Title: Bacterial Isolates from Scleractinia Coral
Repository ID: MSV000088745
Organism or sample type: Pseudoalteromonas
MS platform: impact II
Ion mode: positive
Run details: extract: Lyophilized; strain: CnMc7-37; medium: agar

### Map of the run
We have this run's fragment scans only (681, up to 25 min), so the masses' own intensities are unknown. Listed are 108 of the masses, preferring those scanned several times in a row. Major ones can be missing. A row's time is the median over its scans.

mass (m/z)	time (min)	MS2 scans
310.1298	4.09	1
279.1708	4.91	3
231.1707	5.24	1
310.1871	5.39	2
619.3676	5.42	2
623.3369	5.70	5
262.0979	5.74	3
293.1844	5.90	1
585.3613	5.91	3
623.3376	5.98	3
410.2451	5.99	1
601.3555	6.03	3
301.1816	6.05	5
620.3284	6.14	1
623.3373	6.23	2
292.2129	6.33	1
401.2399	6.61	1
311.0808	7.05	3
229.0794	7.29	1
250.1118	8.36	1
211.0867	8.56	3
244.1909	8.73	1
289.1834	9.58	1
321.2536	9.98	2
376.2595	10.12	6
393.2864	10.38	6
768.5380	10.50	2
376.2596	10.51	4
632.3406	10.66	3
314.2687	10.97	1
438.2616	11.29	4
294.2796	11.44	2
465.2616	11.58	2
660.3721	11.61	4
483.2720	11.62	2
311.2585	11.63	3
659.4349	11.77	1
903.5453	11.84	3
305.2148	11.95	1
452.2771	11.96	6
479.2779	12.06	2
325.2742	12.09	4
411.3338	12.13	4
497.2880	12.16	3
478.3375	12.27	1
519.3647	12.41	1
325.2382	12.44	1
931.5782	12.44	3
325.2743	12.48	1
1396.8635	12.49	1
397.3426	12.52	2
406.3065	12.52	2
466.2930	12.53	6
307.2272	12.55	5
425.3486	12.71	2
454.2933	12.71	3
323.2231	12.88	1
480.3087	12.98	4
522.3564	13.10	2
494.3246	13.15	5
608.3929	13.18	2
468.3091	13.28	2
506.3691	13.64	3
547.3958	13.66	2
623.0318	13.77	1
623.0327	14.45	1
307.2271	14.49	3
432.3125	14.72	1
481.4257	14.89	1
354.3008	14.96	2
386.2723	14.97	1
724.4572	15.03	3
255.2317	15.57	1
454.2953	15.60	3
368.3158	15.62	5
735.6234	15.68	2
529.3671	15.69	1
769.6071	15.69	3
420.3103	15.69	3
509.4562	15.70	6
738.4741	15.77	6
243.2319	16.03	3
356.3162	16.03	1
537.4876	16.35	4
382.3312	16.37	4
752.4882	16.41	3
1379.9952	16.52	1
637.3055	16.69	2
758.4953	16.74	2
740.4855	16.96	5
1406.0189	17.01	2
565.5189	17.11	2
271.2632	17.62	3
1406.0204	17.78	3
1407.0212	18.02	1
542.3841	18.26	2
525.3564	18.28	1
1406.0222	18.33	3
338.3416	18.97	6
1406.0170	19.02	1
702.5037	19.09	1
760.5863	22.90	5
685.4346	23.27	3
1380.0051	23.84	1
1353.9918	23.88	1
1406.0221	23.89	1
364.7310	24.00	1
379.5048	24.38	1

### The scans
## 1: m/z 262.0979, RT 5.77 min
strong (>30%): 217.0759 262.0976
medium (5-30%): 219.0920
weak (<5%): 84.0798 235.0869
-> [M+H]+ of C16H11N3O; best candidate, uncertain: 10H-indolo[3,2-b]quinoline-11-carboxamide, NC(=O)c1c2ccccc2nc2c1[nH]c1ccccc12.
Candidates for C16H11N3O [M+H]+, with the chance of each:
  10H-indolo[3,2-b]quinoline-11-carboxamide, NC(=O)c1c2ccccc2nc2c1[nH]c1ccccc12 (63%)
  other (37%)
Peak formulas, by exact mass:
  m/z 217.0759 C15H9N2+ (CH3NO lost)
  m/z 219.0920 C15H11N2+ (HNCO lost)
  m/z 235.0869 C15H11N2O+ (HCN lost)
  m/z 262.0976 C16H12N3O+ (precursor)

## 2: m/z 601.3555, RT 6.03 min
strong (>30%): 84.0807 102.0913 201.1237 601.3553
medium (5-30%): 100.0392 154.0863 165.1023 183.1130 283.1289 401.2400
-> Neutral formula C27H48N6O9 ([M+H]+); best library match deferrioxamine E, SMILES O=C1CCC(=O)N(O)CCCCCNC(=O)CCC(=O)N(O)CCCCCNC(=O)CCC(=O)N(O)CCCCCN1. Belongs to Macrolactams.
Peak formulas, by exact mass:
  m/z 84.0807 C5H10N+
  m/z 100.0392 C4H6NO2+
  m/z 102.0913 C5H12NO+
  m/z 154.0863 C8H12NO2+
  m/z 165.1023 C9H13N2O+
  m/z 183.1130 C9H15N2O2+
  m/z 201.1237 C9H17N2O3+
  m/z 401.2400 C18H33N4O6+
  m/z 601.3553 C27H49N6O9+ (precursor)

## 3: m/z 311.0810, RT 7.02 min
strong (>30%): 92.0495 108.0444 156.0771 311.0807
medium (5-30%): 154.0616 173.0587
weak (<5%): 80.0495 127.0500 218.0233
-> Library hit: Sulfadimethoxine; C12H14N4O4S; [M+H]+; COc1cc(NS(=O)(=O)c2ccc(N)cc2)nc(OC)n1. Compound class: Benzenoids / Benzene and substituted derivatives.
Peak formulas, by exact mass:
  m/z 80.0495 C5H6N+
  m/z 92.0495 C6H6N+ from *c1ccc(N)cc1
  m/z 108.0444 C6H6NO+
  m/z 127.0500 C5H7N2O2+ (C7H8N2O2S lost)
  m/z 154.0616 C6H8N3O2+ from *Nc1cc(OC)nc(OC)n1
  m/z 156.0771 C6H10N3O2+ from *Nc1cc(OC)nc(OC)n1
  m/z 218.0233 C6H8N3O4S+ from *S(=O)(=O)Nc1cc(OC)nc(OC)n1
  m/z 311.0807 C12H15N4O4S+ (precursor)

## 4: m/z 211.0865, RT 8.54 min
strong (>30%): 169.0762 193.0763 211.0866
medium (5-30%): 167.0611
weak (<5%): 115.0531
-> Likely 1-acetyl beta carboline, CC(=O)c1nccc2c1[nH]c1ccccc12 (C13H10N2O, [M+H]+).
Candidates for C13H10N2O [M+H]+, with the chance of each:
  1-acetyl beta carboline, CC(=O)c1nccc2c1[nH]c1ccccc12 (74%)
  1-(3H-benzo[e]benzimidazol-2-yl)ethanone, CC(=O)c1nc2c(ccc3ccccc32)[nH]1 (5%)
  other (21%)
Peak formulas, by exact mass:
  m/z 167.0611 C11H7N2+ (C2H4O lost)
  m/z 169.0762 C11H9N2+ (C2H2O lost)
  m/z 193.0763 C13H9N2+ (H2O lost)
  m/z 211.0866 C13H11N2O+ (precursor)

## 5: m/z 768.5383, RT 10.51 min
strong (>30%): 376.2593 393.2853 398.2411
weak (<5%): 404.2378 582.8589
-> [2M+NH4]+ of C21H33N3O3; best candidate, uncertain: CC(C)(C)C(=O)Nc1cc(NC(=O)C(C)(C)C)cc(NC(=O)C(C)(C)C)c1. Likely class: Benzene and substituted derivatives. This ion alone may not settle the call.
Peak formulas, by exact mass:
  m/z 376.2593 C21H34N3O3+
  m/z 393.2853 C21H37N4O3+

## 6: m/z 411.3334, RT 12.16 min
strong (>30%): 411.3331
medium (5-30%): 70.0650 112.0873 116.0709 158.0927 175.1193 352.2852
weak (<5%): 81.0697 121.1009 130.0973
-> Level 3: C22H42N4O3 | [M+H]+ | FA 16:1 amide of arginine or isomer. Class: N-acyl amide.
Peak formulas, by exact mass:
  m/z 70.0650 C4H8N+
  m/z 81.0697 C6H9+
  m/z 112.0873 C5H10N3+
  m/z 116.0709 C5H10NO2+
  m/z 121.1009 C9H13+
  m/z 130.0973 C5H12N3O+
  m/z 158.0927 C6H12N3O2+
  m/z 175.1193 C6H15N4O2+
  m/z 352.2852 C21H38NO3+ (CH5N3 lost)
  m/z 411.3331 C22H43N4O3+ (precursor)

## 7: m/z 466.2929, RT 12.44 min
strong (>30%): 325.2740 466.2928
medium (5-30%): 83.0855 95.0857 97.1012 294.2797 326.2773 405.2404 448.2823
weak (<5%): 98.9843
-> Level 3: LPE 17:1 | C22H44NO7P | [M+H]+.
Peak formulas, by exact mass:
  m/z 83.0855 C6H11+
  m/z 95.0857 C7H11+
  m/z 97.1012 C7H13+
  m/z 98.9843 H4O4P+
  m/z 294.2797 C19H36NO+ (C3H9O6P lost)
  m/z 325.2740 C20H37O3+ (C2H8NO4P lost)
  m/z 405.2404 C20H38O6P+ (C2H7NO lost)
  m/z 448.2823 C22H43NO6P+ (H2O lost)
  m/z 466.2928 C22H45NO7P+ (precursor)

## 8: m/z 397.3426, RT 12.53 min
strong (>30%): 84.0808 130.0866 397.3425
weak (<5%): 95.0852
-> Likely the lipid FA 17:1 amide of lysine (C23H44N2O3, [M+H]+).
Peak formulas, by exact mass:
  m/z 84.0808 C5H10N+
  m/z 95.0852 C7H11+
  m/z 130.0866 C6H12NO2+
  m/z 397.3425 C23H45N2O3+ (precursor)

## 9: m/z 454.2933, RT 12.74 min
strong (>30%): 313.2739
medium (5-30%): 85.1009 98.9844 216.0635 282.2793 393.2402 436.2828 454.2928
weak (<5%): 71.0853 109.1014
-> Level 3: LPE 16:0 | C21H44NO7P | [M+H]+.
Peak formulas, by exact mass:
  m/z 71.0853 C5H11+
  m/z 85.1009 C6H13+
  m/z 98.9844 H4O4P+
  m/z 216.0635 C5H15NO6P+
  m/z 282.2793 C18H36NO+ (C3H9O6P lost)
  m/z 313.2739 C19H37O3+ (C2H8NO4P lost)
  m/z 393.2402 C19H38O6P+ (C2H7NO lost)
  m/z 436.2828 C21H43NO6P+ (H2O lost)
  m/z 454.2928 C21H45NO7P+ (precursor)

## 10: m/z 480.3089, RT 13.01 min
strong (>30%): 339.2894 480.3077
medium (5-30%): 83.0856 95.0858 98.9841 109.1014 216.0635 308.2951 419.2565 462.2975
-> lysophosphatidylethanolamine; LPE 18:1; C23H46NO7P; [M+H]+.
Peak formulas, by exact mass:
  m/z 83.0856 C6H11+
  m/z 95.0858 C7H11+
  m/z 98.9841 H4O4P+
  m/z 109.1014 C8H13+
  m/z 216.0635 C5H15NO6P+
  m/z 308.2951 C20H38NO+ (C3H9O6P lost)
  m/z 339.2894 C21H39O3+ (C2H8NO4P lost)
  m/z 419.2565 C21H40O6P+ (C2H7NO lost)
  m/z 462.2975 C23H45NO6P+ (H2O lost)
  m/z 480.3077 C23H47NO7P+ (precursor)

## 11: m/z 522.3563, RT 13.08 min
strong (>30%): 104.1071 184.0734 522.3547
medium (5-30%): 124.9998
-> Lipid: LPC 18:1 (C26H52NO7P, [M+H]+).
Peak formulas, by exact mass:
  m/z 104.1071 C5H14NO+
  m/z 124.9998 C2H6O4P+
  m/z 184.0734 C5H15NO4P+
  m/z 522.3547 C26H53NO7P+ (precursor)

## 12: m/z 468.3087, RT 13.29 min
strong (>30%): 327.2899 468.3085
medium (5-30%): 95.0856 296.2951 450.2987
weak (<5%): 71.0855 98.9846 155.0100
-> Lipid: LPE 17:0 (C22H46NO7P, [M+H]+). The spectrum gives chain length, not branching or attachment site.
Peak formulas, by exact mass:
  m/z 71.0855 C5H11+
  m/z 95.0856 C7H11+
  m/z 98.9846 H4O4P+
  m/z 155.0100 C3H8O5P+
  m/z 296.2951 C19H38NO+ (C3H9O6P lost)
  m/z 327.2899 C20H39O3+ (C2H8NO4P lost)
  m/z 450.2987 C22H45NO6P+ (H2O lost)
  m/z 468.3085 C22H47NO7P+ (precursor)

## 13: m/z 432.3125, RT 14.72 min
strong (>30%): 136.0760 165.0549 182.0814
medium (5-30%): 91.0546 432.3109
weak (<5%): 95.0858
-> Likely the lipid FA 17:1 amide of tyrosine (C26H41NO4, [M+H]+).
Peak formulas, by exact mass:
  m/z 91.0546 C7H7+
  m/z 136.0760 C8H10NO+
  m/z 165.0549 C9H9O3+
  m/z 182.0814 C9H12NO3+
  m/z 432.3109 C26H42NO4+ (precursor)

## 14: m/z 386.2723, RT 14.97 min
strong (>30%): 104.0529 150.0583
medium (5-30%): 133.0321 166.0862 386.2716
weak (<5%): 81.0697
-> Likely the lipid FA 16:1 amide of methionine (C21H39NO3S, [M+H]+).
Peak formulas, by exact mass:
  m/z 81.0697 C6H9+
  m/z 104.0529 C4H10NS+
  m/z 133.0321 C5H9O2S+
  m/z 150.0583 C5H12NO2S+
  m/z 166.0862 C9H12NO2+
  m/z 386.2716 C21H40NO3S+ (precursor)

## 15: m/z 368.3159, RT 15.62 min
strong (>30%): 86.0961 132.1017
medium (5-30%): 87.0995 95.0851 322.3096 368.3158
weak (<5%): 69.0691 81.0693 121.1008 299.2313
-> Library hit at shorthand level: FA 16:1 amide of leucine | C22H41NO3 | [M+H]+. (N-acyl amide).
Peak formulas, by exact mass:
  m/z 81.0693 C6H9+
  m/z 86.0961 C5H12N+
  m/z 95.0851 C7H11+
  m/z 121.1008 C9H13+
  m/z 132.1017 C6H14NO2+
  m/z 322.3096 C21H40NO+ (CH2O2 lost)
  m/z 368.3158 C22H42NO3+ (precursor)

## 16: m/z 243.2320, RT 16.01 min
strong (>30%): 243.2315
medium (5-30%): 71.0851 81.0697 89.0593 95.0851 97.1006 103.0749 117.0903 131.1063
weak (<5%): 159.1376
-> [M+H]+ of C15H30O2; probably Pentadecanoic acid, CCCCCCCCCCCCCCC(=O)O or a near isomer. Likely class: Fatty Acyls.
Candidates for C15H30O2 [M+H]+, with the chance of each:
  Pentadecanoic acid, CCCCCCCCCCCCCCC(=O)O (39%)
  Methyl tetradecanoate, CCCCCCCCCCCCCC(=O)OC (7%)
  other (54%)
Peak formulas, by exact mass:
  m/z 71.0851 C5H11+ (C10H20O2 lost)
  m/z 81.0697 C6H9+
  m/z 95.0851 C7H11+
  m/z 97.1006 C7H13+ (C8H18O2 lost)
  m/z 103.0749 C5H11O2+ (C10H20 lost)
  m/z 117.0903 C6H13O2+ (C9H18 lost)
  m/z 131.1063 C7H15O2+ (C8H16 lost)
  m/z 159.1376 C9H19O2+ (C6H12 lost)
  m/z 243.2315 C15H31O2+ (precursor)

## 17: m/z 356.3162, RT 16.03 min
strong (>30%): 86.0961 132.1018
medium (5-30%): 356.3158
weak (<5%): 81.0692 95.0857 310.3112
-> [M+H]+ of C21H41NO3; a weak lead is 4-methyl-2-(pentadecanoylamino)pentanoic acid, CCCCCCCCCCCCCCC(=O)NC(CC(C)C)C(=O)O or something close to it. This structure is predicted, not taken from a compound database. Likely class: Carboxylic acids and derivatives.
Peak formulas, by exact mass:
  m/z 86.0961 C5H12N+
  m/z 95.0857 C7H11+
  m/z 132.1018 C6H14NO2+
  m/z 310.3112 C20H40NO+ (CH2O2 lost)
  m/z 356.3158 C21H42NO3+ (precursor)

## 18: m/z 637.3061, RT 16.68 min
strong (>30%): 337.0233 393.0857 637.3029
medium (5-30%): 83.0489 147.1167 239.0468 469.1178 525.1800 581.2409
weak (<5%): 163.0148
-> [M+H]+ of C33H50O8P2; best candidate, uncertain: CC(C)(C)c1ccc(OP2(=O)OCC3(CO2)COP(=O)(Oc2ccc(C(C)(C)C)cc2C(C)(C)C)OC3)c(C(C)(C)C)c1.
Candidates for C33H50O8P2 [M+H]+, with the chance of each:
  CC(C)(C)c1ccc(OP2(=O)OCC3(CO2)COP(=O)(Oc2ccc(C(C)(C)C)cc2C(C)(C)C)OC3)c(C(C)(C)C)c1 (64%)
  other (36%)
Peak formulas, by exact mass:
  m/z 83.0489 C5H7O+
  m/z 147.1167 C11H15+
  m/z 163.0148 C5H8O4P+
  m/z 239.0468 C11H12O4P+
  m/z 337.0233 C11H15O8P2+
  m/z 393.0857 C15H23O8P2+
  m/z 469.1178 C21H27O8P2+ (C12H24 lost)
  m/z 525.1800 C25H35O8P2+ (C8H16 lost)
  m/z 581.2409 C29H43O8P2+ (C4H8 lost)
  m/z 637.3029 C33H51O8P2+ (precursor)

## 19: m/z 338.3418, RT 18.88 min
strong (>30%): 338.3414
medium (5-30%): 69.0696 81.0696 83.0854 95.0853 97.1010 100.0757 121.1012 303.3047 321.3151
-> Level 3: C22H43NO | [M+H]+ | FA 22:1 amide or isomer. Compound class: fatty acid amide.
Peak formulas, by exact mass:
  m/z 69.0696 C5H9+
  m/z 81.0696 C6H9+
  m/z 83.0854 C6H11+
  m/z 95.0853 C7H11+
  m/z 97.1010 C7H13+
  m/z 100.0757 C5H10NO+
  m/z 121.1012 C9H13+
  m/z 303.3047 C22H39+ (H2O + NH3 lost)
  m/z 321.3151 C22H41O+ (NH3 lost)
  m/z 338.3414 C22H44NO+ (precursor)

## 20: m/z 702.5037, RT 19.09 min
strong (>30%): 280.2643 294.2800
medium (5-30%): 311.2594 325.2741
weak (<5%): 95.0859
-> [M+H]+ of C38H72NO8P; a weak lead is CCCCCCC=CCCCCCCCC(=O)OCC(O)COP(=O)(O)OCCNC(=O)CCCCCCCC=CCCCCCCC or something close to it. Likely class: Glycerophospholipids.
Candidates for C38H72NO8P [M+H]+, with the chance of each:
  CCCCCCC=CCCCCCCCC(=O)OCC(O)COP(=O)(O)OCCNC(=O)CCCCCCCC=CCCCCCCC (36%)
  CCCCCCC=CCCCCCCCC(=O)NCCOP(=O)(O)OCC(O)COC(=O)CCCCCCCC=CCCCCCCC (23%)
  other (41%)
Peak formulas, by exact mass:
  m/z 280.2643 C18H34NO+
  m/z 294.2800 C19H36NO+
  m/z 311.2594 C19H35O3+
  m/z 325.2741 C20H37O3+

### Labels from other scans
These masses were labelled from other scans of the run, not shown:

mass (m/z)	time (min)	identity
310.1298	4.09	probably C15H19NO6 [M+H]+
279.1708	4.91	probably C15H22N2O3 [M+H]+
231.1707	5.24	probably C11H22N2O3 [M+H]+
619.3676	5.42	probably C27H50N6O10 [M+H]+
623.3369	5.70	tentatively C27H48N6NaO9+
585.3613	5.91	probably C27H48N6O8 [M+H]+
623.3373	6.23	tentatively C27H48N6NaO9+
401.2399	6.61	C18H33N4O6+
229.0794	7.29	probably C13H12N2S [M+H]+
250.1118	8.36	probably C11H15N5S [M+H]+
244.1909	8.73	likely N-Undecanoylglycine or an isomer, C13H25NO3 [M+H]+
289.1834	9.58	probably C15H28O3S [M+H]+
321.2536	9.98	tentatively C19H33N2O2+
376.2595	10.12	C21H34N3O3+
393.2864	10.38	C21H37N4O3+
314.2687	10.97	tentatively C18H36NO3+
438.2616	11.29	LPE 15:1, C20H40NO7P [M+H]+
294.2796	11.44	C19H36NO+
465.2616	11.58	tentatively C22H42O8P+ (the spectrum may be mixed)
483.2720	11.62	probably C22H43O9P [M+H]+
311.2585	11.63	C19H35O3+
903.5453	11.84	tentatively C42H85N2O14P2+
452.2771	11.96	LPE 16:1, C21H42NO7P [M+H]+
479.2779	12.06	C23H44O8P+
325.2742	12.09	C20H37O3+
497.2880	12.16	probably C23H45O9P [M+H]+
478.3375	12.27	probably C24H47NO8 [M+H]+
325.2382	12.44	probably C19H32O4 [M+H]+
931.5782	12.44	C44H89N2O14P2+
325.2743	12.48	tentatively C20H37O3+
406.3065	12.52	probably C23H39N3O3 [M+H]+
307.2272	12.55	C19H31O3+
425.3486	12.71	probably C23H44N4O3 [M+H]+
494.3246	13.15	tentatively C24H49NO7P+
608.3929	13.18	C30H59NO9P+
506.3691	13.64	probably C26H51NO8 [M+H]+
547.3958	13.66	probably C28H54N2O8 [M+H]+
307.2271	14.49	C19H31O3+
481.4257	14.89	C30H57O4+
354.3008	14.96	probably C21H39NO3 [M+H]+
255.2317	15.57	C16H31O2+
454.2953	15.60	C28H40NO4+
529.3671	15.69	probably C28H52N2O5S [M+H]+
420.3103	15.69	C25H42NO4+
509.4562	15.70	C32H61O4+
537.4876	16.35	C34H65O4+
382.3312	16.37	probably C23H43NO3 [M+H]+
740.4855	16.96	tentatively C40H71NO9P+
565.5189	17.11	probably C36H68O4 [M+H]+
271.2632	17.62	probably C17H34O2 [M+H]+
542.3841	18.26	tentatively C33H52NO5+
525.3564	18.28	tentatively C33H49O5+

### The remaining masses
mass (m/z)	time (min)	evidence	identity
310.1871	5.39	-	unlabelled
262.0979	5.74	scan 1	tentatively 10H-indolo[3,2-b]quinoline-11-carboxamide, C16H11N3O [M+H]+
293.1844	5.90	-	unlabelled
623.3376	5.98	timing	probably [M+Na]+ of the molecule that gives 601.3555 (putatively deferrioxamine E)
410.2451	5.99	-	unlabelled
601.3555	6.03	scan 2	putatively deferrioxamine E, C27H48N6O9 [M+H]+
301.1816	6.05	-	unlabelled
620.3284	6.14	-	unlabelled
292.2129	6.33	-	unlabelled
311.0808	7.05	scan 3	putatively Sulfadimethoxine, C12H14N4O4S [M+H]+, often an added standard
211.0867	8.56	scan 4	likely 1-acetyl beta carboline, C13H10N2O [M+H]+
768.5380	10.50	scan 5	tentatively CC(C)(C)C(=O)Nc1cc(NC(=O)C(C)(C)C)cc(NC(=O)C(C)(C)C)c1, C21H33N3O3 [2M+NH4]+, usually a lab contaminant
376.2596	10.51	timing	probably [M+H]+ of the molecule that gives 768.5380 (C21H33N3O3), usually a lab contaminant
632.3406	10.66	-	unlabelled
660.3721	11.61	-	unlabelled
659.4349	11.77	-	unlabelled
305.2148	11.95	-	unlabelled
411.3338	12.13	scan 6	tentatively FA 16:1 amide of arginine or an isomer, C22H42N4O3 [M+H]+
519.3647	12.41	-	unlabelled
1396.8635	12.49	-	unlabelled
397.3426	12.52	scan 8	likely FA 17:1 amide of lysine, C23H44N2O3 [M+H]+
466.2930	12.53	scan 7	LPE 17:1, C22H44NO7P [M+H]+
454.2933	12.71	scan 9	LPE 16:0, C21H44NO7P [M+H]+
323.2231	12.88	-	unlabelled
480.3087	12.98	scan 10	LPE 18:1, C23H46NO7P [M+H]+
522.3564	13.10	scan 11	LPC 18:1, C26H52NO7P [M+H]+
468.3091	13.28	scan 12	LPE 17:0, C22H46NO7P [M+H]+
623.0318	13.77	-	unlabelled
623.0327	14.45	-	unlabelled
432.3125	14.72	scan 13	likely FA 17:1 amide of tyrosine, C26H41NO4 [M+H]+
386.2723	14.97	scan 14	likely FA 16:1 amide of methionine, C21H39NO3S [M+H]+
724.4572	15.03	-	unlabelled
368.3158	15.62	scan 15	putatively FA 16:1 amide of leucine, C22H41NO3 [M+H]+
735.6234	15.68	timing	probably [2M+H]+ of the molecule that gives 368.3158 (putatively FA 16:1 amide of leucine)
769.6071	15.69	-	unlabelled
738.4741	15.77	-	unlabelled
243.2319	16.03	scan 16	likely Pentadecanoic acid or an isomer, C15H30O2 [M+H]+
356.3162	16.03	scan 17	tentatively 4-methyl-2-(pentadecanoylamino)pentanoic acid or an isomer, C21H41NO3 [M+H]+
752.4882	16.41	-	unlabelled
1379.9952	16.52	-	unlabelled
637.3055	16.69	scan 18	tentatively CC(C)(C)c1ccc(OP2(=O)OCC3(CO2)COP(=O)(Oc2ccc(C(C)(C)C)cc2C(C)(C)C)OC3)c(C(C)(C)C)c1, C33H50O8P2 [M+H]+, usually a lab contaminant
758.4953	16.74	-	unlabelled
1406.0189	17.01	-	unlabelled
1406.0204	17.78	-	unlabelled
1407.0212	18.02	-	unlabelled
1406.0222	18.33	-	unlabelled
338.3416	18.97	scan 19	tentatively FA 22:1 amide or an isomer, C22H43NO [M+H]+, usually a lab contaminant
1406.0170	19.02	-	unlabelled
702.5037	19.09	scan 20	tentatively CCCCCCC=CCCCCCCCC(=O)OCC(O)COP(=O)(O)OCCNC(=O)CCCCCCCC=CCCCCCCC or an isomer, C38H72NO8P [M+H]+
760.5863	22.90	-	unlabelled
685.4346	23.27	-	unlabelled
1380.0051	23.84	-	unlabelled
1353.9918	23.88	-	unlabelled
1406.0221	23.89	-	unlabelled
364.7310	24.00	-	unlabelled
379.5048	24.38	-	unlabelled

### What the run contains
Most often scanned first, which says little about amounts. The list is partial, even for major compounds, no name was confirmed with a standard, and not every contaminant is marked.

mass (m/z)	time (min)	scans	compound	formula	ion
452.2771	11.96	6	LPE 16:1	C21H42NO7P	[M+H]+
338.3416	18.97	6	tentatively FA 22:1 amide or an isomer, usually a lab contaminant	C22H43NO	[M+H]+
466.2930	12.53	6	LPE 17:1	C22H44NO7P	[M+H]+
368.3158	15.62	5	putatively FA 16:1 amide of leucine	C22H41NO3	[M+H]+
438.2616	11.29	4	LPE 15:1	C20H40NO7P	[M+H]+
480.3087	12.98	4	LPE 18:1	C23H46NO7P	[M+H]+
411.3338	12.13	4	tentatively FA 16:1 amide of arginine or an isomer	C22H42N4O3	[M+H]+
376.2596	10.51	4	tentatively CC(C)(C)C(=O)Nc1cc(NC(=O)C(C)(C)C)cc(NC(=O)C(C)(C)C)c1, usually a lab contaminant	C21H33N3O3	probably [M+H]+
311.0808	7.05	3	putatively Sulfadimethoxine, often an added standard	C12H14N4O4S	[M+H]+
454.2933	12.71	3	LPE 16:0	C21H44NO7P	[M+H]+
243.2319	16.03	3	likely Pentadecanoic acid or an isomer	C15H30O2	[M+H]+
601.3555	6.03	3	putatively deferrioxamine E	C27H48N6O9	[M+H]+
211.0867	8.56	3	likely 1-acetyl beta carboline	C13H10N2O	[M+H]+
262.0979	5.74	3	tentatively 10H-indolo[3,2-b]quinoline-11-carboxamide	C16H11N3O	[M+H]+
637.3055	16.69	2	tentatively CC(C)(C)c1ccc(OP2(=O)OCC3(CO2)COP(=O)(Oc2ccc(C(C)(C)C)cc2C(C)(C)C)OC3)c(C(C)(C)C)c1, usually a lab contaminant	C33H50O8P2	[M+H]+
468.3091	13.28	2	LPE 17:0	C22H46NO7P	[M+H]+
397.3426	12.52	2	likely FA 17:1 amide of lysine	C23H44N2O3	[M+H]+
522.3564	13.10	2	LPC 18:1	C26H52NO7P	[M+H]+
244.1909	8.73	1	likely N-Undecanoylglycine or an isomer	C13H25NO3	[M+H]+
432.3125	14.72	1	likely FA 17:1 amide of tyrosine	C26H41NO4	[M+H]+
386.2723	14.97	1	likely FA 16:1 amide of methionine	C21H39NO3S	[M+H]+
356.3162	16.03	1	tentatively 4-methyl-2-(pentadecanoylamino)pentanoic acid or an isomer	C21H41NO3	[M+H]+
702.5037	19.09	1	tentatively CCCCCCC=CCCCCCCCC(=O)OCC(O)COP(=O)(O)OCCNC(=O)CCCCCCCC=CCCCCCCC or an isomer	C38H72NO8P	[M+H]+